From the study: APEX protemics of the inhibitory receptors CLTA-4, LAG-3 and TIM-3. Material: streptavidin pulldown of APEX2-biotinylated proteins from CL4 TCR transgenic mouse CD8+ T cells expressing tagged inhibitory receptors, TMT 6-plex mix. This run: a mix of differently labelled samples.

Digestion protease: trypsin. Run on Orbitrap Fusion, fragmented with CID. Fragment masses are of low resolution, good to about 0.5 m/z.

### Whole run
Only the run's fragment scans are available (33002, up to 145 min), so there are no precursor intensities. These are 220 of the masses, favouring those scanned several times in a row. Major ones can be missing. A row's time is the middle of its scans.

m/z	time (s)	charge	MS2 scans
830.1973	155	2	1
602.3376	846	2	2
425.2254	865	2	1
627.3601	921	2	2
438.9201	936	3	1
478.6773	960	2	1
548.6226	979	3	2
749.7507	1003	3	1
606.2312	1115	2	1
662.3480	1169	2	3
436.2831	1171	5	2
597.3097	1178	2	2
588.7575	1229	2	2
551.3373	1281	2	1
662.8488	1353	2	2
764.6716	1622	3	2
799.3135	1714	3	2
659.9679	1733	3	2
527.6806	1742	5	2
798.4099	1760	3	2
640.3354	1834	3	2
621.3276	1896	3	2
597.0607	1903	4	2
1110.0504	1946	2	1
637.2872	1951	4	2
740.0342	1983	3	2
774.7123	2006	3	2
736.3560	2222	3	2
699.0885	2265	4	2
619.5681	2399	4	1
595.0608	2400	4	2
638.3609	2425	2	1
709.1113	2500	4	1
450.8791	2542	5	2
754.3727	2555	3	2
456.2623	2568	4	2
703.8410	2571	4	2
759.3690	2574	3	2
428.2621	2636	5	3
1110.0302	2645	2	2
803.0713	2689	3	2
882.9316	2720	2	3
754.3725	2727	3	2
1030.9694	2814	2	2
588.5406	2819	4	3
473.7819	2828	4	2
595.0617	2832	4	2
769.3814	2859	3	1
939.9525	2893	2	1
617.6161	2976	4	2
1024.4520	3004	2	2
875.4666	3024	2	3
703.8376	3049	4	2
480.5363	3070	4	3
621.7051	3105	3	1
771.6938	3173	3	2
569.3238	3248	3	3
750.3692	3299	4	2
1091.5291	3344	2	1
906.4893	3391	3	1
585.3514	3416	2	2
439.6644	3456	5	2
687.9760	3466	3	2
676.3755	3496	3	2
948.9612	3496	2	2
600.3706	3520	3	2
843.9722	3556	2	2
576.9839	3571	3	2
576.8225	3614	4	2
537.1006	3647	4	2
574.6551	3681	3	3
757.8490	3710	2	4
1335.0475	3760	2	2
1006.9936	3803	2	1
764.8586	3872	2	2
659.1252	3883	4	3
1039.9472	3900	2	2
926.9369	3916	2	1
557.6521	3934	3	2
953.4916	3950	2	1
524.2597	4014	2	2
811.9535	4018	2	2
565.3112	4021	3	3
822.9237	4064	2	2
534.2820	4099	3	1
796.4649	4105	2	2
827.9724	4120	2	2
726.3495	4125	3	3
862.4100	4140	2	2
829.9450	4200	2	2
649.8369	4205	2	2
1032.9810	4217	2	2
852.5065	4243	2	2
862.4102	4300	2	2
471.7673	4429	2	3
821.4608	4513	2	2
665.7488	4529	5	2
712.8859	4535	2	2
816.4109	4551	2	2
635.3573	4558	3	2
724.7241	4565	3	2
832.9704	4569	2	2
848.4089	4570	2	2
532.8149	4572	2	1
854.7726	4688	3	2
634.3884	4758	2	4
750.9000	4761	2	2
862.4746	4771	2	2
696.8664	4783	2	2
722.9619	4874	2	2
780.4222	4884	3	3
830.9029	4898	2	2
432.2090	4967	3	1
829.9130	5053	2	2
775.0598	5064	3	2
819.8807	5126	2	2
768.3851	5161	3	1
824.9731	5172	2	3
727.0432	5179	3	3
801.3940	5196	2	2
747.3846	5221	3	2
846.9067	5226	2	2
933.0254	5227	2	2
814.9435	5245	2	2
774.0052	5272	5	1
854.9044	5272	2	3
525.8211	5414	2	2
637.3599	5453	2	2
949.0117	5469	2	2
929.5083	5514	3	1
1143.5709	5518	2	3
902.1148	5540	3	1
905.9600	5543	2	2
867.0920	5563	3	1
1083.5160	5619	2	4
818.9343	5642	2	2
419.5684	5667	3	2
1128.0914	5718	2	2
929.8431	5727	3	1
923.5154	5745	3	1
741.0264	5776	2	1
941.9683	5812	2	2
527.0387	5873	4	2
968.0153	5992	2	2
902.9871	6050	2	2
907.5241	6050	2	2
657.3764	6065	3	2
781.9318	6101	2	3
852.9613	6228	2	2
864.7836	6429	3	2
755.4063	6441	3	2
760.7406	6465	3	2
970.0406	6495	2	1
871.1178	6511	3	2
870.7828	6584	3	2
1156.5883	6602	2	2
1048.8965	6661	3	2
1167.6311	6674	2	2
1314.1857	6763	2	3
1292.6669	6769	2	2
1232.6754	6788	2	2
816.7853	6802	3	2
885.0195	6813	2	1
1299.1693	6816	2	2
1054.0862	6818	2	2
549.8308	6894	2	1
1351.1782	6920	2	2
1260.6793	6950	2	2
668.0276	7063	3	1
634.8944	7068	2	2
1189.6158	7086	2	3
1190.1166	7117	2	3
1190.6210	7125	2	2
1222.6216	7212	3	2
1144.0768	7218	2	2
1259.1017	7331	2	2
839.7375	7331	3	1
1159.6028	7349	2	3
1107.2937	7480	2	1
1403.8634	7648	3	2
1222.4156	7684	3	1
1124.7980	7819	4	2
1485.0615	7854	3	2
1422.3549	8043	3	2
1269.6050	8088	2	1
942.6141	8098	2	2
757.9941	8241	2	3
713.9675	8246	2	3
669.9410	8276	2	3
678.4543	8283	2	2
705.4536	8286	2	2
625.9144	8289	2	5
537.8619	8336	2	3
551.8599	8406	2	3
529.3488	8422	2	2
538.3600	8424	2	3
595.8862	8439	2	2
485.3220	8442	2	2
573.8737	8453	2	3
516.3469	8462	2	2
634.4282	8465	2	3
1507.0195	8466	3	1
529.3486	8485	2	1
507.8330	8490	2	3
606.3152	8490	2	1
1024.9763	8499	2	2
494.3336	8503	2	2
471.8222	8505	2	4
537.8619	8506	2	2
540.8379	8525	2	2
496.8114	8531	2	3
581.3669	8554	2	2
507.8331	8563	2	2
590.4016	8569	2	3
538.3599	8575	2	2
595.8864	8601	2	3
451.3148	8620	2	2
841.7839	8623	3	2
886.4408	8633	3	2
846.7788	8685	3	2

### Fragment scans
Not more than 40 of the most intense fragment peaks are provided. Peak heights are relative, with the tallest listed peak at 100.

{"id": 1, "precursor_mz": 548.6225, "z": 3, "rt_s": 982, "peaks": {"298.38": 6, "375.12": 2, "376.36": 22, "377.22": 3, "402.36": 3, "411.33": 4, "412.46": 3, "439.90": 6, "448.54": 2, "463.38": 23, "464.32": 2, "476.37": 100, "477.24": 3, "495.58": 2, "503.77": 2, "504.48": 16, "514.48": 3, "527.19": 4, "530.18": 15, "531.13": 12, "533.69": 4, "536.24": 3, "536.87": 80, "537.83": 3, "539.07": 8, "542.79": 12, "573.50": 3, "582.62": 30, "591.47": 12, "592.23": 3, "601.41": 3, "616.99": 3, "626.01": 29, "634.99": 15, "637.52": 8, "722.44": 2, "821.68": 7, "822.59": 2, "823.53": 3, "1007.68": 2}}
Fragment assignments: {"y1 +K(tmt)": 376.36, "y2 +S": 463.38, "y4 +SS": 637.52, "y6 +GE": 823.53, "b6": 722.44, "b7 +V": 821.68, "b7(2+)": 411.33, "b8(2+) +G": 439.90, "b9 +E": 1007.68, "b9(2+)": 504.48, "b11(2+) +SS": 591.47, "b12(2+) +S": 634.99, "b7-H2O(2+)": 402.36, "b11-H2O(2+)": 582.62, "b12-H2O(2+)": 626.01, "precursor-H2O(3+)": 542.79, "y1 13C": 377.22, "y2 13C": 464.32, "b7 13C": 822.59}
Possible identities: {"(tmt)-SSSSGSVGESSSK(tmt)": "99%"}

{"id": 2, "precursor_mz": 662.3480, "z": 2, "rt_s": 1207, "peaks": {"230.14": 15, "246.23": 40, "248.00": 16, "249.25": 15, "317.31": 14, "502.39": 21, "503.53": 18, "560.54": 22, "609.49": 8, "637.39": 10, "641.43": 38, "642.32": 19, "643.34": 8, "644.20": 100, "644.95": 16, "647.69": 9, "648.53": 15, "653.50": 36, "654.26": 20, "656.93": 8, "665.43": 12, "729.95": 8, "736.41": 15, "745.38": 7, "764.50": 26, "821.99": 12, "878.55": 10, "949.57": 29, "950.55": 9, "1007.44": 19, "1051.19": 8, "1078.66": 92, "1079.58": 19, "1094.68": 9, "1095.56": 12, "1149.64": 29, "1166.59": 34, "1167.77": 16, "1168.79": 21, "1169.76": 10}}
Fragment assignments: {"y2 +AR": 246.23, "y9": 950.55, "y10 +G": 1007.44, "b1 +(tmt)-S": 317.31, "b3 +GQ": 502.39, "b4 +Y": 665.43, "b5 +V": 764.50, "b7 +GG": 878.55, "b8 +A": 949.57, "b9 +E": 1078.66, "b10 +A": 1149.64, "y7-H2O": 641.43, "b4-NH3": 648.53, "a4": 637.39, "precursor-H2O(2+)": 653.50, "y7-H2O 13C": 642.32, "b9 13C": 1079.58}
Possible identities: {"(tmt)-SGQYVGGAEAR": "99%"}

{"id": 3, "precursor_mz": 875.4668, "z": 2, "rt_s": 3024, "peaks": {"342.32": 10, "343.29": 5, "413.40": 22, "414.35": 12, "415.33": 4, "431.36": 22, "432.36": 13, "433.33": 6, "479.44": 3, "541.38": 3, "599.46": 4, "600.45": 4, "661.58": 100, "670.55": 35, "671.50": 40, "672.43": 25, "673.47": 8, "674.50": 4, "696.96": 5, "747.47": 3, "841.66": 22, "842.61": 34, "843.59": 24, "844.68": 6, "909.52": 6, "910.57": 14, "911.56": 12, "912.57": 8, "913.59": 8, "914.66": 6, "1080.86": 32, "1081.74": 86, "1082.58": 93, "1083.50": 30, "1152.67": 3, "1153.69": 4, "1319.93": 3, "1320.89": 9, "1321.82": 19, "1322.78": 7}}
Fragment assignments: {"y6": 841.66, "y9 +PAA": 1080.86, "y12 +PAA": 1319.93, "b4": 431.36, "b6 +PA": 599.46, "b7 +A": 670.55, "b10 +PAA": 909.52, "b3-H2O": 342.32, "b4-H2O": 413.40}
Possible identities: {"(ac)-SETAPAAPAAPAPAEK(tmt)": "90%"}

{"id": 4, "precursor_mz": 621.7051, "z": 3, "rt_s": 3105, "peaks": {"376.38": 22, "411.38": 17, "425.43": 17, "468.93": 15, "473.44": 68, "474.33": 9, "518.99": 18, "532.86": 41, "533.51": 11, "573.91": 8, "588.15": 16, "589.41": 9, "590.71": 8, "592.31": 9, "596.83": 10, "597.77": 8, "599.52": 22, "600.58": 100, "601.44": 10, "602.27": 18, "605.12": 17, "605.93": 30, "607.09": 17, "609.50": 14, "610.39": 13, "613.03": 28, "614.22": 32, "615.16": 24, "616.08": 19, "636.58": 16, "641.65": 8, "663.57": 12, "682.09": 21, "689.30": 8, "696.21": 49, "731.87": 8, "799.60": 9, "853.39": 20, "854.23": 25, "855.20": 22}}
Fragment assignments: {"y1 +K(tmt)": 376.38, "y2 +P": 473.44, "y3 +Y": 636.58, "y4 +Y": 799.60, "b3(2+) +(tmt)-K(tmt)YV": 425.43, "b4(2+) +S": 468.93, "b5(2+) +Q": 532.86, "b6(2+) +Y": 614.22, "b7(2+) +Y": 696.21, "y2 13C": 474.33}
Possible identities: {"(tmt)-K(tmt)YVSQYYPK(tmt)": "99%"}

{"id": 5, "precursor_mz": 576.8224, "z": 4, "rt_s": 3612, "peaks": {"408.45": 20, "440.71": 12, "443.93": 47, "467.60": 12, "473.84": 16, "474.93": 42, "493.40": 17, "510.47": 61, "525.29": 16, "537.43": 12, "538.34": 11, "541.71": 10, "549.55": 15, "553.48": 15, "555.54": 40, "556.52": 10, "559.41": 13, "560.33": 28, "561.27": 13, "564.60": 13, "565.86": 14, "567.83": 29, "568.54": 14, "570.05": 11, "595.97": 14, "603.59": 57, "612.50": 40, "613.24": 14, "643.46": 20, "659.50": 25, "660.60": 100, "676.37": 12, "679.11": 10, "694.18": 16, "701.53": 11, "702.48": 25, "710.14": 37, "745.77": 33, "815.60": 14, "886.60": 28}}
Fragment assignments: {"y7(2+)": 474.93, "y8(2+) +A": 510.47, "y9(2+) +W": 603.59, "y10(2+) +N": 660.60, "y11(2+) +V": 710.14, "y12(2+) +A": 745.77, "b4": 702.48, "b5 +I": 815.60, "b6 +A": 886.60, "b9(2+) +VNW": 643.46, "b10(2+) +A": 679.11, "a3": 559.41}
Possible identities: {"(tmt)-QQTDIAVNWAGGLHHAK(tmt)": "99%"}

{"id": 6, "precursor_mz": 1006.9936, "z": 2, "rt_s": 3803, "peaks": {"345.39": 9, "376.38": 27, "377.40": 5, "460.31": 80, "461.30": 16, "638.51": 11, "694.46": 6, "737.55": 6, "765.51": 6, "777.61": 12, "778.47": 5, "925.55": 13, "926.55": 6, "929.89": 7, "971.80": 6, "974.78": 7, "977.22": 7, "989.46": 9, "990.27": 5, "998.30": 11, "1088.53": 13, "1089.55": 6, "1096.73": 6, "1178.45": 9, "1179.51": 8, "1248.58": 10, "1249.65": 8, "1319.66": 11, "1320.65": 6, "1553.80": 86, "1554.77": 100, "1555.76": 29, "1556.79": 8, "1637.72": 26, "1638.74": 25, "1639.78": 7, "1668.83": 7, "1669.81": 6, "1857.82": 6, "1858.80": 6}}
Fragment assignments: {"y1 +K(tmt)": 376.38, "y3 +FD": 638.51, "y4 +V": 737.55, "y6 +ST": 925.55, "y8 +C(cam)Y": 1248.58, "y9 +A": 1319.66, "y11 +PH": 1553.80, "y11(2+)": 777.61, "y12 +D": 1668.83, "b1 +(tmt)-D": 345.39, "b2 +D": 460.31, "b4 +PH": 694.46, "b5 +A": 765.51, "b12": 1637.72, "b7 or y7": 1088.53, "precursor-H2O(2+)": 998.30, "y1 13C": 377.40, "b2 13C": 461.30, "y6 13C": 926.55, "y8 13C": 1249.65, "y9 13C": 1320.65, "y11 13C": 1554.77, "b12 13C": 1638.74, "y12 13C": 1669.81}
Possible identities: {"(tmt)-DDPHAC(cam)YSTVFDK(tmt)": "99%"}

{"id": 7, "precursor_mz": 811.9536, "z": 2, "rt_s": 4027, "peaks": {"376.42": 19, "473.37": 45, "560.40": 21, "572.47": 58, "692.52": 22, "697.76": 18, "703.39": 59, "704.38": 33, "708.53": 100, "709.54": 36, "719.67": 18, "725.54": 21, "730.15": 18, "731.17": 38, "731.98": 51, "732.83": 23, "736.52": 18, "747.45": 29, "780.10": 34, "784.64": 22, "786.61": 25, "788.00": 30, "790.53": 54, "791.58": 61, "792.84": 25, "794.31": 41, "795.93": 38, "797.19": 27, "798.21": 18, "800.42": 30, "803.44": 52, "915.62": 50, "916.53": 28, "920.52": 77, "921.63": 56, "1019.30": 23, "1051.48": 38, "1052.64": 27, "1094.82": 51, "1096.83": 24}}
Fragment assignments: {"y1 +K(tmt)": 376.42, "y4 +GQF": 708.53, "y6 +PD": 920.52, "y7 +M": 1051.48, "b3 +(tmt)-ATA": 473.37, "b4 +V": 572.47, "b5 +M": 703.39, "b6 +P": 800.42, "b7 +D": 915.62, "b5 13C": 704.38, "y4 13C": 709.54, "b7 13C": 916.53, "y6 13C": 921.63, "y7 13C": 1052.64}
Possible identities: {"(tmt)-ATAVMPDGQFK(tmt)": "99%"}

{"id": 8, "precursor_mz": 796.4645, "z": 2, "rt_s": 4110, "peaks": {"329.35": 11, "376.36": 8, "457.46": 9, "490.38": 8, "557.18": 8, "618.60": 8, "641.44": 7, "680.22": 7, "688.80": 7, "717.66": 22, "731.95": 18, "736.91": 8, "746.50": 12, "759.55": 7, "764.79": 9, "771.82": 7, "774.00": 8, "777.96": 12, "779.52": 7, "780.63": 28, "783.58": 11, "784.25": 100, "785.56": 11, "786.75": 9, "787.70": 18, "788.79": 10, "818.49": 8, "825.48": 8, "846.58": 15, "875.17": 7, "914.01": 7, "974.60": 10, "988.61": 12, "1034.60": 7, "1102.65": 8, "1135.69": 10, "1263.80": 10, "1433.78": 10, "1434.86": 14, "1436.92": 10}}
Fragment assignments: {"y1 +K(tmt)": 376.36, "y2 +N": 490.38, "y3 +Q": 618.60, "y4 +Q": 746.50, "y6 +LE": 988.61, "y7 +F": 1135.69, "y8 +Q": 1263.80, "b1 +(tmt)-V": 329.35, "b2 +Q": 457.46, "b4 +FL": 717.66, "b5 +E": 846.58, "b6 +Q": 974.60, "b7 +Q": 1102.65, "precursor-H2O(2+)": 787.70}
Possible identities: {"(tmt)-VQFLEQQNK(tmt)": "99%"}

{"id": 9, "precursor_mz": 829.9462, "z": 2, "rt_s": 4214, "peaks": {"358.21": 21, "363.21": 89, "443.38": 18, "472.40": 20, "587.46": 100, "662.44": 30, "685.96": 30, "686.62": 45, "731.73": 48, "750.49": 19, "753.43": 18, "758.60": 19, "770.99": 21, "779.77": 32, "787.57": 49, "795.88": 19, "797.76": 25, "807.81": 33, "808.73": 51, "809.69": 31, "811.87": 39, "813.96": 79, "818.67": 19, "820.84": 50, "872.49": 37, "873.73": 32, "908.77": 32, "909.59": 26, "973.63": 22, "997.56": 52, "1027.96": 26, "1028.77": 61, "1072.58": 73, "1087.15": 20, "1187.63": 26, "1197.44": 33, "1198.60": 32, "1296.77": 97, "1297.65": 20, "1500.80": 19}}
Fragment assignments: {"y3 +STR": 363.21, "y6 +PSD": 662.44, "y8 +PI": 872.49, "y9 +T": 973.63, "y10 +V": 1072.58, "y11 +D": 1187.63, "b2 +(tmt)-IE": 472.40, "b3 +D": 587.46, "b4 +V": 686.62, "b5 +T": 787.57, "b7 +PI": 997.56, "b10 +PSD": 1296.77, "precursor-H2O(2+)": 820.84, "b10 13C": 1297.65}
Possible identities: {"(tmt)-IEDVTPIPSDSTR": "99%"}

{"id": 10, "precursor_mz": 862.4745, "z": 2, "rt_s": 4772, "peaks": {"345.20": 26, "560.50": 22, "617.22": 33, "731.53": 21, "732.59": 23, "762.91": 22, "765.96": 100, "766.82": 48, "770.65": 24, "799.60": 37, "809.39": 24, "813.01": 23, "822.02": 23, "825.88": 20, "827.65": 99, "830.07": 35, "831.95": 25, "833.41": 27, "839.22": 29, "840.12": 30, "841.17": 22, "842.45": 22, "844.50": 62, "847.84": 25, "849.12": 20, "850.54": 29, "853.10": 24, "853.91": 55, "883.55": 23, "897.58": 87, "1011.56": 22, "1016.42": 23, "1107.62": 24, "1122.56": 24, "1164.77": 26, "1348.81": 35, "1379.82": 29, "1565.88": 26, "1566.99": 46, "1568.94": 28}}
Fragment assignments: {"y5": 897.58, "y7 +PL": 1107.62, "y8 +G": 1164.77, "y10 +SQ": 1379.82, "b1 +(tmt)-D": 345.20, "b3 +SQ": 560.50, "b4 +G": 617.22, "b6 +PL": 827.65, "b10": 1348.81, "b6-H2O": 809.39, "precursor-H2O(2+)": 853.91}
Possible identities: {"(tmt)-DSQGPLPFYNK(tmt)": "98%"}

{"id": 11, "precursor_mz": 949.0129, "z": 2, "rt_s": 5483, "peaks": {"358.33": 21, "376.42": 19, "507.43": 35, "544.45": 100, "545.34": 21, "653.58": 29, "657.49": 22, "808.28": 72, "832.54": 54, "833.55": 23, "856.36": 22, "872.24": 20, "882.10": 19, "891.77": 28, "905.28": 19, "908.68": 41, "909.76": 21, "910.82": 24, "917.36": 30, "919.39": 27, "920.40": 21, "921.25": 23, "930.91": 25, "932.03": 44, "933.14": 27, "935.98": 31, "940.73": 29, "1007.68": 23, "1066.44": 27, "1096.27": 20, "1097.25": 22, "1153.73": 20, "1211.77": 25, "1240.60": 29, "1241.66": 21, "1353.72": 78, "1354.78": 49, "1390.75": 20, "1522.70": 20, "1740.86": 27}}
Fragment assignments: {"y1 +K(tmt)": 376.42, "y2 +M": 507.43, "y5 +PVE": 832.54, "y6 +S": 919.39, "y8 +FS": 1153.73, "y9 +S": 1240.60, "y10 +L": 1353.72, "b1 +(tmt)-Q": 358.33, "b3 +AD": 544.45, "b4 +L": 657.49, "b6 +SF": 891.77, "b11": 1390.75, "y12-NH3": 1522.70, "b3 13C": 545.34, "y5 13C": 833.55, "y9 13C": 1241.66, "y10 13C": 1354.78}
Possible identities: {"(tmt)-QADLSFSSPVEMK(tmt)": "99%"}

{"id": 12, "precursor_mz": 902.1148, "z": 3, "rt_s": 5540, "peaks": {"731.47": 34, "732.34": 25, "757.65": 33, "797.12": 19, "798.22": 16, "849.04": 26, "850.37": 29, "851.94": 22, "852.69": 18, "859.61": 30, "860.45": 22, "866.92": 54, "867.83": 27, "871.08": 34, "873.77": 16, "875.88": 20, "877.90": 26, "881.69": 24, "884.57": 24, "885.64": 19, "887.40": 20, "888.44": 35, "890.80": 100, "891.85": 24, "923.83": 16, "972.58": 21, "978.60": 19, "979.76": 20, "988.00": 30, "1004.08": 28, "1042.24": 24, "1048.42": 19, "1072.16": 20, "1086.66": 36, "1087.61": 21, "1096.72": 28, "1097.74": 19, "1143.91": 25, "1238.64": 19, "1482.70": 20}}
Fragment assignments: {"y6": 731.47, "y7 +Q": 859.61, "y8 +L": 972.58, "y9 +N": 1086.66, "b5": 850.37, "b6 +Q": 978.60, "b8 +ME": 1238.64, "b12(2+)": 866.92, "b13(2+) +L": 923.83, "y9 13C": 1087.61}
Possible identities: {"(tmt)-NELTYQMEQDHNLQSVLQER": "90%"}

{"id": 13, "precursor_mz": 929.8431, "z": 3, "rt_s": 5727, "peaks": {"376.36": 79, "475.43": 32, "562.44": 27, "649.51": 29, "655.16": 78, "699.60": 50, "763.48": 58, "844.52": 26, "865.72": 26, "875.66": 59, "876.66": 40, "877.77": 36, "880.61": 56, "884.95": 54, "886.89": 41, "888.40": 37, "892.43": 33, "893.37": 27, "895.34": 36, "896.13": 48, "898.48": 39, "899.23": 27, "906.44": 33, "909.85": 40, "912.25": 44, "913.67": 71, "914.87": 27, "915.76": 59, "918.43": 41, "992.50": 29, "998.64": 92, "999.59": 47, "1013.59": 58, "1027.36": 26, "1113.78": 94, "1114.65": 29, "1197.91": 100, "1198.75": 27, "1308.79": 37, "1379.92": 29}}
Fragment assignments: {"y1 +K(tmt)": 376.36, "y2 +V": 475.43, "y3 +S": 562.44, "y4 +S": 649.51, "y5 +N": 763.48, "y15(2+)": 895.34, "b5": 699.60, "b8 +GNQ": 998.64, "b11 +PNV": 1308.79, "b11(2+)": 655.16, "b12 +A": 1379.92, "b16(2+)": 899.23, "b20(2+)": 1113.78, "b22-H2O(2+)": 1197.91, "b8 13C": 999.59}
Possible identities: {"(tmt)-TVGIVGNQPNVASGC(cam)LDINSSVK(tmt)": "90%"}

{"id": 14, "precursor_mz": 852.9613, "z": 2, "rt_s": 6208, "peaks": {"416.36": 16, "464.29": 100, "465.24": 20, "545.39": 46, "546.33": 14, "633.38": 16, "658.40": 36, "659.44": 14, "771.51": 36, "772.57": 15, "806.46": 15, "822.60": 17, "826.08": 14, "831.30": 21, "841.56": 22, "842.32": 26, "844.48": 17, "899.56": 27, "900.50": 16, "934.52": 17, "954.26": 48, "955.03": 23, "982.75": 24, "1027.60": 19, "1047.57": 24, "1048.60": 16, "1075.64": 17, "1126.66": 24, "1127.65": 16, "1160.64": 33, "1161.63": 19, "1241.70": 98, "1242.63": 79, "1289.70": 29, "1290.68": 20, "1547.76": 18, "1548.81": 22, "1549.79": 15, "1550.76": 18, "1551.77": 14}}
Fragment assignments: {"y4": 464.29, "y7 +QVD": 806.46, "y8 +Q": 934.52, "y9 +L": 1047.57, "y10 +L": 1160.64, "y11 +E": 1289.70, "b1 +(tmt)-W": 416.36, "b2 +E": 545.39, "b3 +L": 658.40, "b4 +L": 771.51, "b5 +Q": 899.56, "b6 +Q": 1027.60, "b7 +V": 1126.66, "b8 +D": 1241.70, "y4 13C": 465.24, "b2 13C": 546.33, "b3 13C": 659.44, "b4 13C": 772.57, "b5 13C": 900.50, "y9 13C": 1048.60, "b7 13C": 1127.65, "y10 13C": 1161.63, "b8 13C": 1242.63, "y11 13C": 1290.68}
Possible identities: {"(tmt)-WELLQQVDTSTR": "99%"}

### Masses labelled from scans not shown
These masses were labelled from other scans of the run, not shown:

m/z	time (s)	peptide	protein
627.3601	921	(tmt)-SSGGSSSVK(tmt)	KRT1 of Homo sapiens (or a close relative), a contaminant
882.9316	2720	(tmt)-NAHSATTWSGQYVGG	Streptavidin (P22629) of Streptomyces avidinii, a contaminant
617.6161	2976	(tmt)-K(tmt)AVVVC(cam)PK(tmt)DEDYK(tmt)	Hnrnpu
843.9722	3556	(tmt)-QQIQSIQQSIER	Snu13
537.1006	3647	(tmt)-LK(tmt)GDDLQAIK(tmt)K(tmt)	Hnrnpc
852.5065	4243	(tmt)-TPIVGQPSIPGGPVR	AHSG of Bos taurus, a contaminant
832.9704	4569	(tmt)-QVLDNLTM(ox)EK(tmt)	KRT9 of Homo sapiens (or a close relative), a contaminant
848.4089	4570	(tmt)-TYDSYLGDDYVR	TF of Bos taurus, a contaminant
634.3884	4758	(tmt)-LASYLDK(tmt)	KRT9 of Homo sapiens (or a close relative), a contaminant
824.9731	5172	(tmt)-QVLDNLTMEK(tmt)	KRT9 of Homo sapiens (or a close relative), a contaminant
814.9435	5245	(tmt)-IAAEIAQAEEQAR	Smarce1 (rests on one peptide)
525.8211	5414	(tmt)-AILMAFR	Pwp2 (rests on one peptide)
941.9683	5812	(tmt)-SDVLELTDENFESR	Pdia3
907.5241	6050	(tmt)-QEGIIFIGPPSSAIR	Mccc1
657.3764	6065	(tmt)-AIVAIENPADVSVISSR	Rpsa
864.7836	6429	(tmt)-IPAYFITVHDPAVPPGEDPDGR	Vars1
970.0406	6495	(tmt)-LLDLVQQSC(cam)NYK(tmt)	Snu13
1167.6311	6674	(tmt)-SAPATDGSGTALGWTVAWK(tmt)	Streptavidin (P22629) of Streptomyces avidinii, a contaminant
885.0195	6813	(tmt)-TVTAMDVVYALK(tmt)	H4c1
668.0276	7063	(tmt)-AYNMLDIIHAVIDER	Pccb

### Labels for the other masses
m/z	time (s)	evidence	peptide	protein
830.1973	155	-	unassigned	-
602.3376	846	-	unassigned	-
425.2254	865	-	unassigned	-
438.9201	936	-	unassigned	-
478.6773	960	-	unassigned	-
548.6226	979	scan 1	(tmt)-SSSSGSVGESSSK(tmt)	KRT10 of Homo sapiens (or a close relative), a contaminant
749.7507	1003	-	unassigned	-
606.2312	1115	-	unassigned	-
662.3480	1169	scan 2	(tmt)-SGQYVGGAEAR	Streptavidin (P22629) of Streptomyces avidinii, a contaminant
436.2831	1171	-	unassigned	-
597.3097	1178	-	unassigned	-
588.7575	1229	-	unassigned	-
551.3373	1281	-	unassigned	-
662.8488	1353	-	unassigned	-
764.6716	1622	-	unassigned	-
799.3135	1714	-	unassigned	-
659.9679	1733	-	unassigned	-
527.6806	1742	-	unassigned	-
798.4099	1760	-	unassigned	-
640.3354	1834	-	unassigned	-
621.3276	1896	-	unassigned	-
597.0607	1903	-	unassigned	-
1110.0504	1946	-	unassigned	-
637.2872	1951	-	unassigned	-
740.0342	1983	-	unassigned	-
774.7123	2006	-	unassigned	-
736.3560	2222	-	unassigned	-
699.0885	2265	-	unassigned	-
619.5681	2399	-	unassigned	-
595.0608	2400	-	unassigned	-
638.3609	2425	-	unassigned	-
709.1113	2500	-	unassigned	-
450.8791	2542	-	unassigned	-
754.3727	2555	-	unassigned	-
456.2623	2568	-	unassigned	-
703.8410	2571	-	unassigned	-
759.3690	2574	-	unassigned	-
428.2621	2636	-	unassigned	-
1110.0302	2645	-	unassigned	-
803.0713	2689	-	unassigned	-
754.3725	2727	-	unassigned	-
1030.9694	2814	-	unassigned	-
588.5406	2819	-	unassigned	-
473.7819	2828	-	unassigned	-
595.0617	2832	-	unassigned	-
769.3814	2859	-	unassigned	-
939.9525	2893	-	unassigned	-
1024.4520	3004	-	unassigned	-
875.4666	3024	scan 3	(ac)-SETAPAAPAAPAPAEK(tmt)	H1-4
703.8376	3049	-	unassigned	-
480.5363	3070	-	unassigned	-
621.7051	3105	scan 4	(tmt)-K(tmt)YVSQYYPK(tmt)	Hp1bp3
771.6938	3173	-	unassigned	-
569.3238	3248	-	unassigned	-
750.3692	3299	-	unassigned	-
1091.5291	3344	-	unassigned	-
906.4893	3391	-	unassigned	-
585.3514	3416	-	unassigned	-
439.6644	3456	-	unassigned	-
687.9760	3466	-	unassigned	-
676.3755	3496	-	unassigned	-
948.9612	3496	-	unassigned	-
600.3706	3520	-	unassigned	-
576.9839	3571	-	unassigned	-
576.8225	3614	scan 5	(tmt)-QQTDIAVNWAGGLHHAK(tmt)	Hdac1
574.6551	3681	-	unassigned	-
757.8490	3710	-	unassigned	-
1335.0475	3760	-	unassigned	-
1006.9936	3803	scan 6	(tmt)-DDPHAC(cam)YSTVFDK(tmt)	ALB of Bos taurus, a contaminant
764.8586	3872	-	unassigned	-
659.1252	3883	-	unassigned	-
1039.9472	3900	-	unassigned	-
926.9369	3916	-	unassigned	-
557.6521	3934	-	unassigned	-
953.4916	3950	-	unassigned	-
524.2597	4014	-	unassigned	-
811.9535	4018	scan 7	(tmt)-ATAVMPDGQFK(tmt)	Prdx1
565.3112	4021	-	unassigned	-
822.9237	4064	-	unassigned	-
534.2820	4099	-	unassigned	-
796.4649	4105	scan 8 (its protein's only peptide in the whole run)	(tmt)-VQFLEQQNK(tmt)	Predicted gene 5414 (Q6IFZ8) (rests on one peptide)
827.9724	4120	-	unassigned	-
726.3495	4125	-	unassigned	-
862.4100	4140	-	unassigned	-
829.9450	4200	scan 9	(tmt)-IEDVTPIPSDSTR	Rps14
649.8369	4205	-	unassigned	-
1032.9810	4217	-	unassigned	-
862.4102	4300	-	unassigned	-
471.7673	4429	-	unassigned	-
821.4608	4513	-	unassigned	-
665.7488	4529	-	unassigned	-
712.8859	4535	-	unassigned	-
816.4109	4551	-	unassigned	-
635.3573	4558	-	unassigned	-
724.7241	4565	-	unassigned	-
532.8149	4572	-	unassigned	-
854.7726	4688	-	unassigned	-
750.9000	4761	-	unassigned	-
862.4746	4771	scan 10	(tmt)-DSQGPLPFYNK(tmt)	Slc25a10
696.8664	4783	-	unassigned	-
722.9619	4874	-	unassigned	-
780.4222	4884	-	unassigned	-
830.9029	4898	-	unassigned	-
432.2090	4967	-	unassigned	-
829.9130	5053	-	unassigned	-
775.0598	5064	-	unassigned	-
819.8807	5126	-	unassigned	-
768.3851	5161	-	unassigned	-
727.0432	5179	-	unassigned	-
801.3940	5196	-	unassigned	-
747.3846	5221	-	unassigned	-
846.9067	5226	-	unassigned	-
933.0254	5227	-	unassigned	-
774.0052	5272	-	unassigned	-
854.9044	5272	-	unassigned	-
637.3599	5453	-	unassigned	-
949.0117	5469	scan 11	(tmt)-QADLSFSSPVEMK(tmt)	Hnrnpc
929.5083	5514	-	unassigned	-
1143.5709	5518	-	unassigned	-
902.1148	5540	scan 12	(tmt)-NELTYQMEQDHNLQSVLQER	Dhx9
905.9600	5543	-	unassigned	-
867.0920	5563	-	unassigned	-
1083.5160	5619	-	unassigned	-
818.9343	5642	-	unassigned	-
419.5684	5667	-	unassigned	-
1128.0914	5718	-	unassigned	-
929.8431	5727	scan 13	(tmt)-TVGIVGNQPNVASGC(cam)LDINSSVK(tmt)	Pccb
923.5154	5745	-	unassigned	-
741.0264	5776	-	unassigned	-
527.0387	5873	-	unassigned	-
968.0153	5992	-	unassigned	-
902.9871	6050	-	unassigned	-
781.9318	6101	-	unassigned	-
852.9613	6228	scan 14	(tmt)-WELLQQVDTSTR	KRT1 of Homo sapiens (or a close relative), a contaminant
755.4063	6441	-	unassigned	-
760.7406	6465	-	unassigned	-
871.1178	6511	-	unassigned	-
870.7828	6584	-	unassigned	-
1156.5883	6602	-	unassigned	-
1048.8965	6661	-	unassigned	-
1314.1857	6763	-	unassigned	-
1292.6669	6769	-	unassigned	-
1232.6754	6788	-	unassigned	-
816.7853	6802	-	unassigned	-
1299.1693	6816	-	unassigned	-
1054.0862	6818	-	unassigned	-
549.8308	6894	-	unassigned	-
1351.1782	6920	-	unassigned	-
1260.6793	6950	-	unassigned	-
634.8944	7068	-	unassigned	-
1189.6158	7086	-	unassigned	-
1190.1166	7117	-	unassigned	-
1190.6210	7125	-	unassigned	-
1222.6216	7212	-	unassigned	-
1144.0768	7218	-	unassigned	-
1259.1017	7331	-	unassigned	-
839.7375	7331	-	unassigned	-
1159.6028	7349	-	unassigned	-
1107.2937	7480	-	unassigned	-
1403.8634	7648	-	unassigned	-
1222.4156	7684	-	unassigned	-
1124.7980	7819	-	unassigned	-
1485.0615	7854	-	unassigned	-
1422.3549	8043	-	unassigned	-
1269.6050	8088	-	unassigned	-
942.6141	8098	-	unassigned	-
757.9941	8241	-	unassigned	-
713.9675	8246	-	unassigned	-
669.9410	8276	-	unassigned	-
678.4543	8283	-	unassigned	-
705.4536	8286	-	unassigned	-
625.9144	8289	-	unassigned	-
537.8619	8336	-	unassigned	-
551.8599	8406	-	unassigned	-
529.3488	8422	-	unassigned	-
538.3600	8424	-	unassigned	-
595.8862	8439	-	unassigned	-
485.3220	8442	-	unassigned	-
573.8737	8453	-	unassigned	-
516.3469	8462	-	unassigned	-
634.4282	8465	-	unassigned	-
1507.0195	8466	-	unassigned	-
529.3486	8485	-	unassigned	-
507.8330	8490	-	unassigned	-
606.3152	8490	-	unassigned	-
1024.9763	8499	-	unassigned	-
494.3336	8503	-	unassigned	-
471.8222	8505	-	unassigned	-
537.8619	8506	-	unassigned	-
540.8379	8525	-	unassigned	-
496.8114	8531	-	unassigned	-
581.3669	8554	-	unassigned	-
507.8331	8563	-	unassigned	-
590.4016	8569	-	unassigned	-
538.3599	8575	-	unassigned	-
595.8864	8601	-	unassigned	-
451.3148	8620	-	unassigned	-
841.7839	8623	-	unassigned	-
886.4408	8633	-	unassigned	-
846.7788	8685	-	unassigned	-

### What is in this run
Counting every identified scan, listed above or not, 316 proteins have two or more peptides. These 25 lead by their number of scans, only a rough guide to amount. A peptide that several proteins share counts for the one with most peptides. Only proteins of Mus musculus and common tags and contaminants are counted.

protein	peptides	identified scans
Streptavidin (P22629, Streptomyces avidinii), a common contaminant	59	987
Keratin, type II cytoskeletal 1 (KRT1, P04264, Homo sapiens), a common contaminant	48	152
Keratin, type I cytoskeletal 9 (KRT9, P35527, Homo sapiens), a common contaminant	36	95
Acetyl-CoA carboxylase 1 (Acaca, Q5SWU9)	69	89
Keratin, type I cytoskeletal 10 (KRT10, P13645, Homo sapiens), a common contaminant	36	83
Albumin (ALB, P02769, Bos taurus), a common contaminant	41	62
Keratin, type II cytoskeletal 2 epidermal (KRT2, P35908, Homo sapiens), a common contaminant	31	59
DNA topoisomerase 2-alpha (Top2a, Q01320)	34	45
Histone H2B type 1-C/E/G (H2bc4, Q6ZWY9) (or a close relative)	9	43
Histone H1.4 (H1-4, P43274)	19	40
Histone H4 (H4c1, P62806)	11	37
Heat shock cognate 71 kDa protein (Hspa8, P63017)	20	31
Tubulin alpha-1B chain (Tuba1b, P05213) (or a close relative)	17	28
Histone H2AX (H2ax, P27661)	15	28
Heterogeneous nuclear ribonucleoprotein U (Hnrnpu, Q8VEK3)	20	27
Lamin-B1 (Lmnb1, P14733)	21	26
Actin, cytoplasmic 1 (Actb, P60710) (or a close relative)	15	26
Elongation factor 1-alpha 1 (Eef1a1, P10126)	14	26
Histone H1.5 (H1-5, P43276)	13	26
Alpha-enolase (Eno1, P17182)	16	25
Elongation factor 1-gamma (Eef1g, Q9D8N0)	16	25
Myosin-9 (Myh9, Q8VDD5)	22	24
Endoplasmic reticulum chaperone BiP (Hspa5, P20029)	18	24
Glyceraldehyde-3-phosphate dehydrogenase (Gapdh, P16858)	16	24
Vimentin (Vim, P20152)	17	23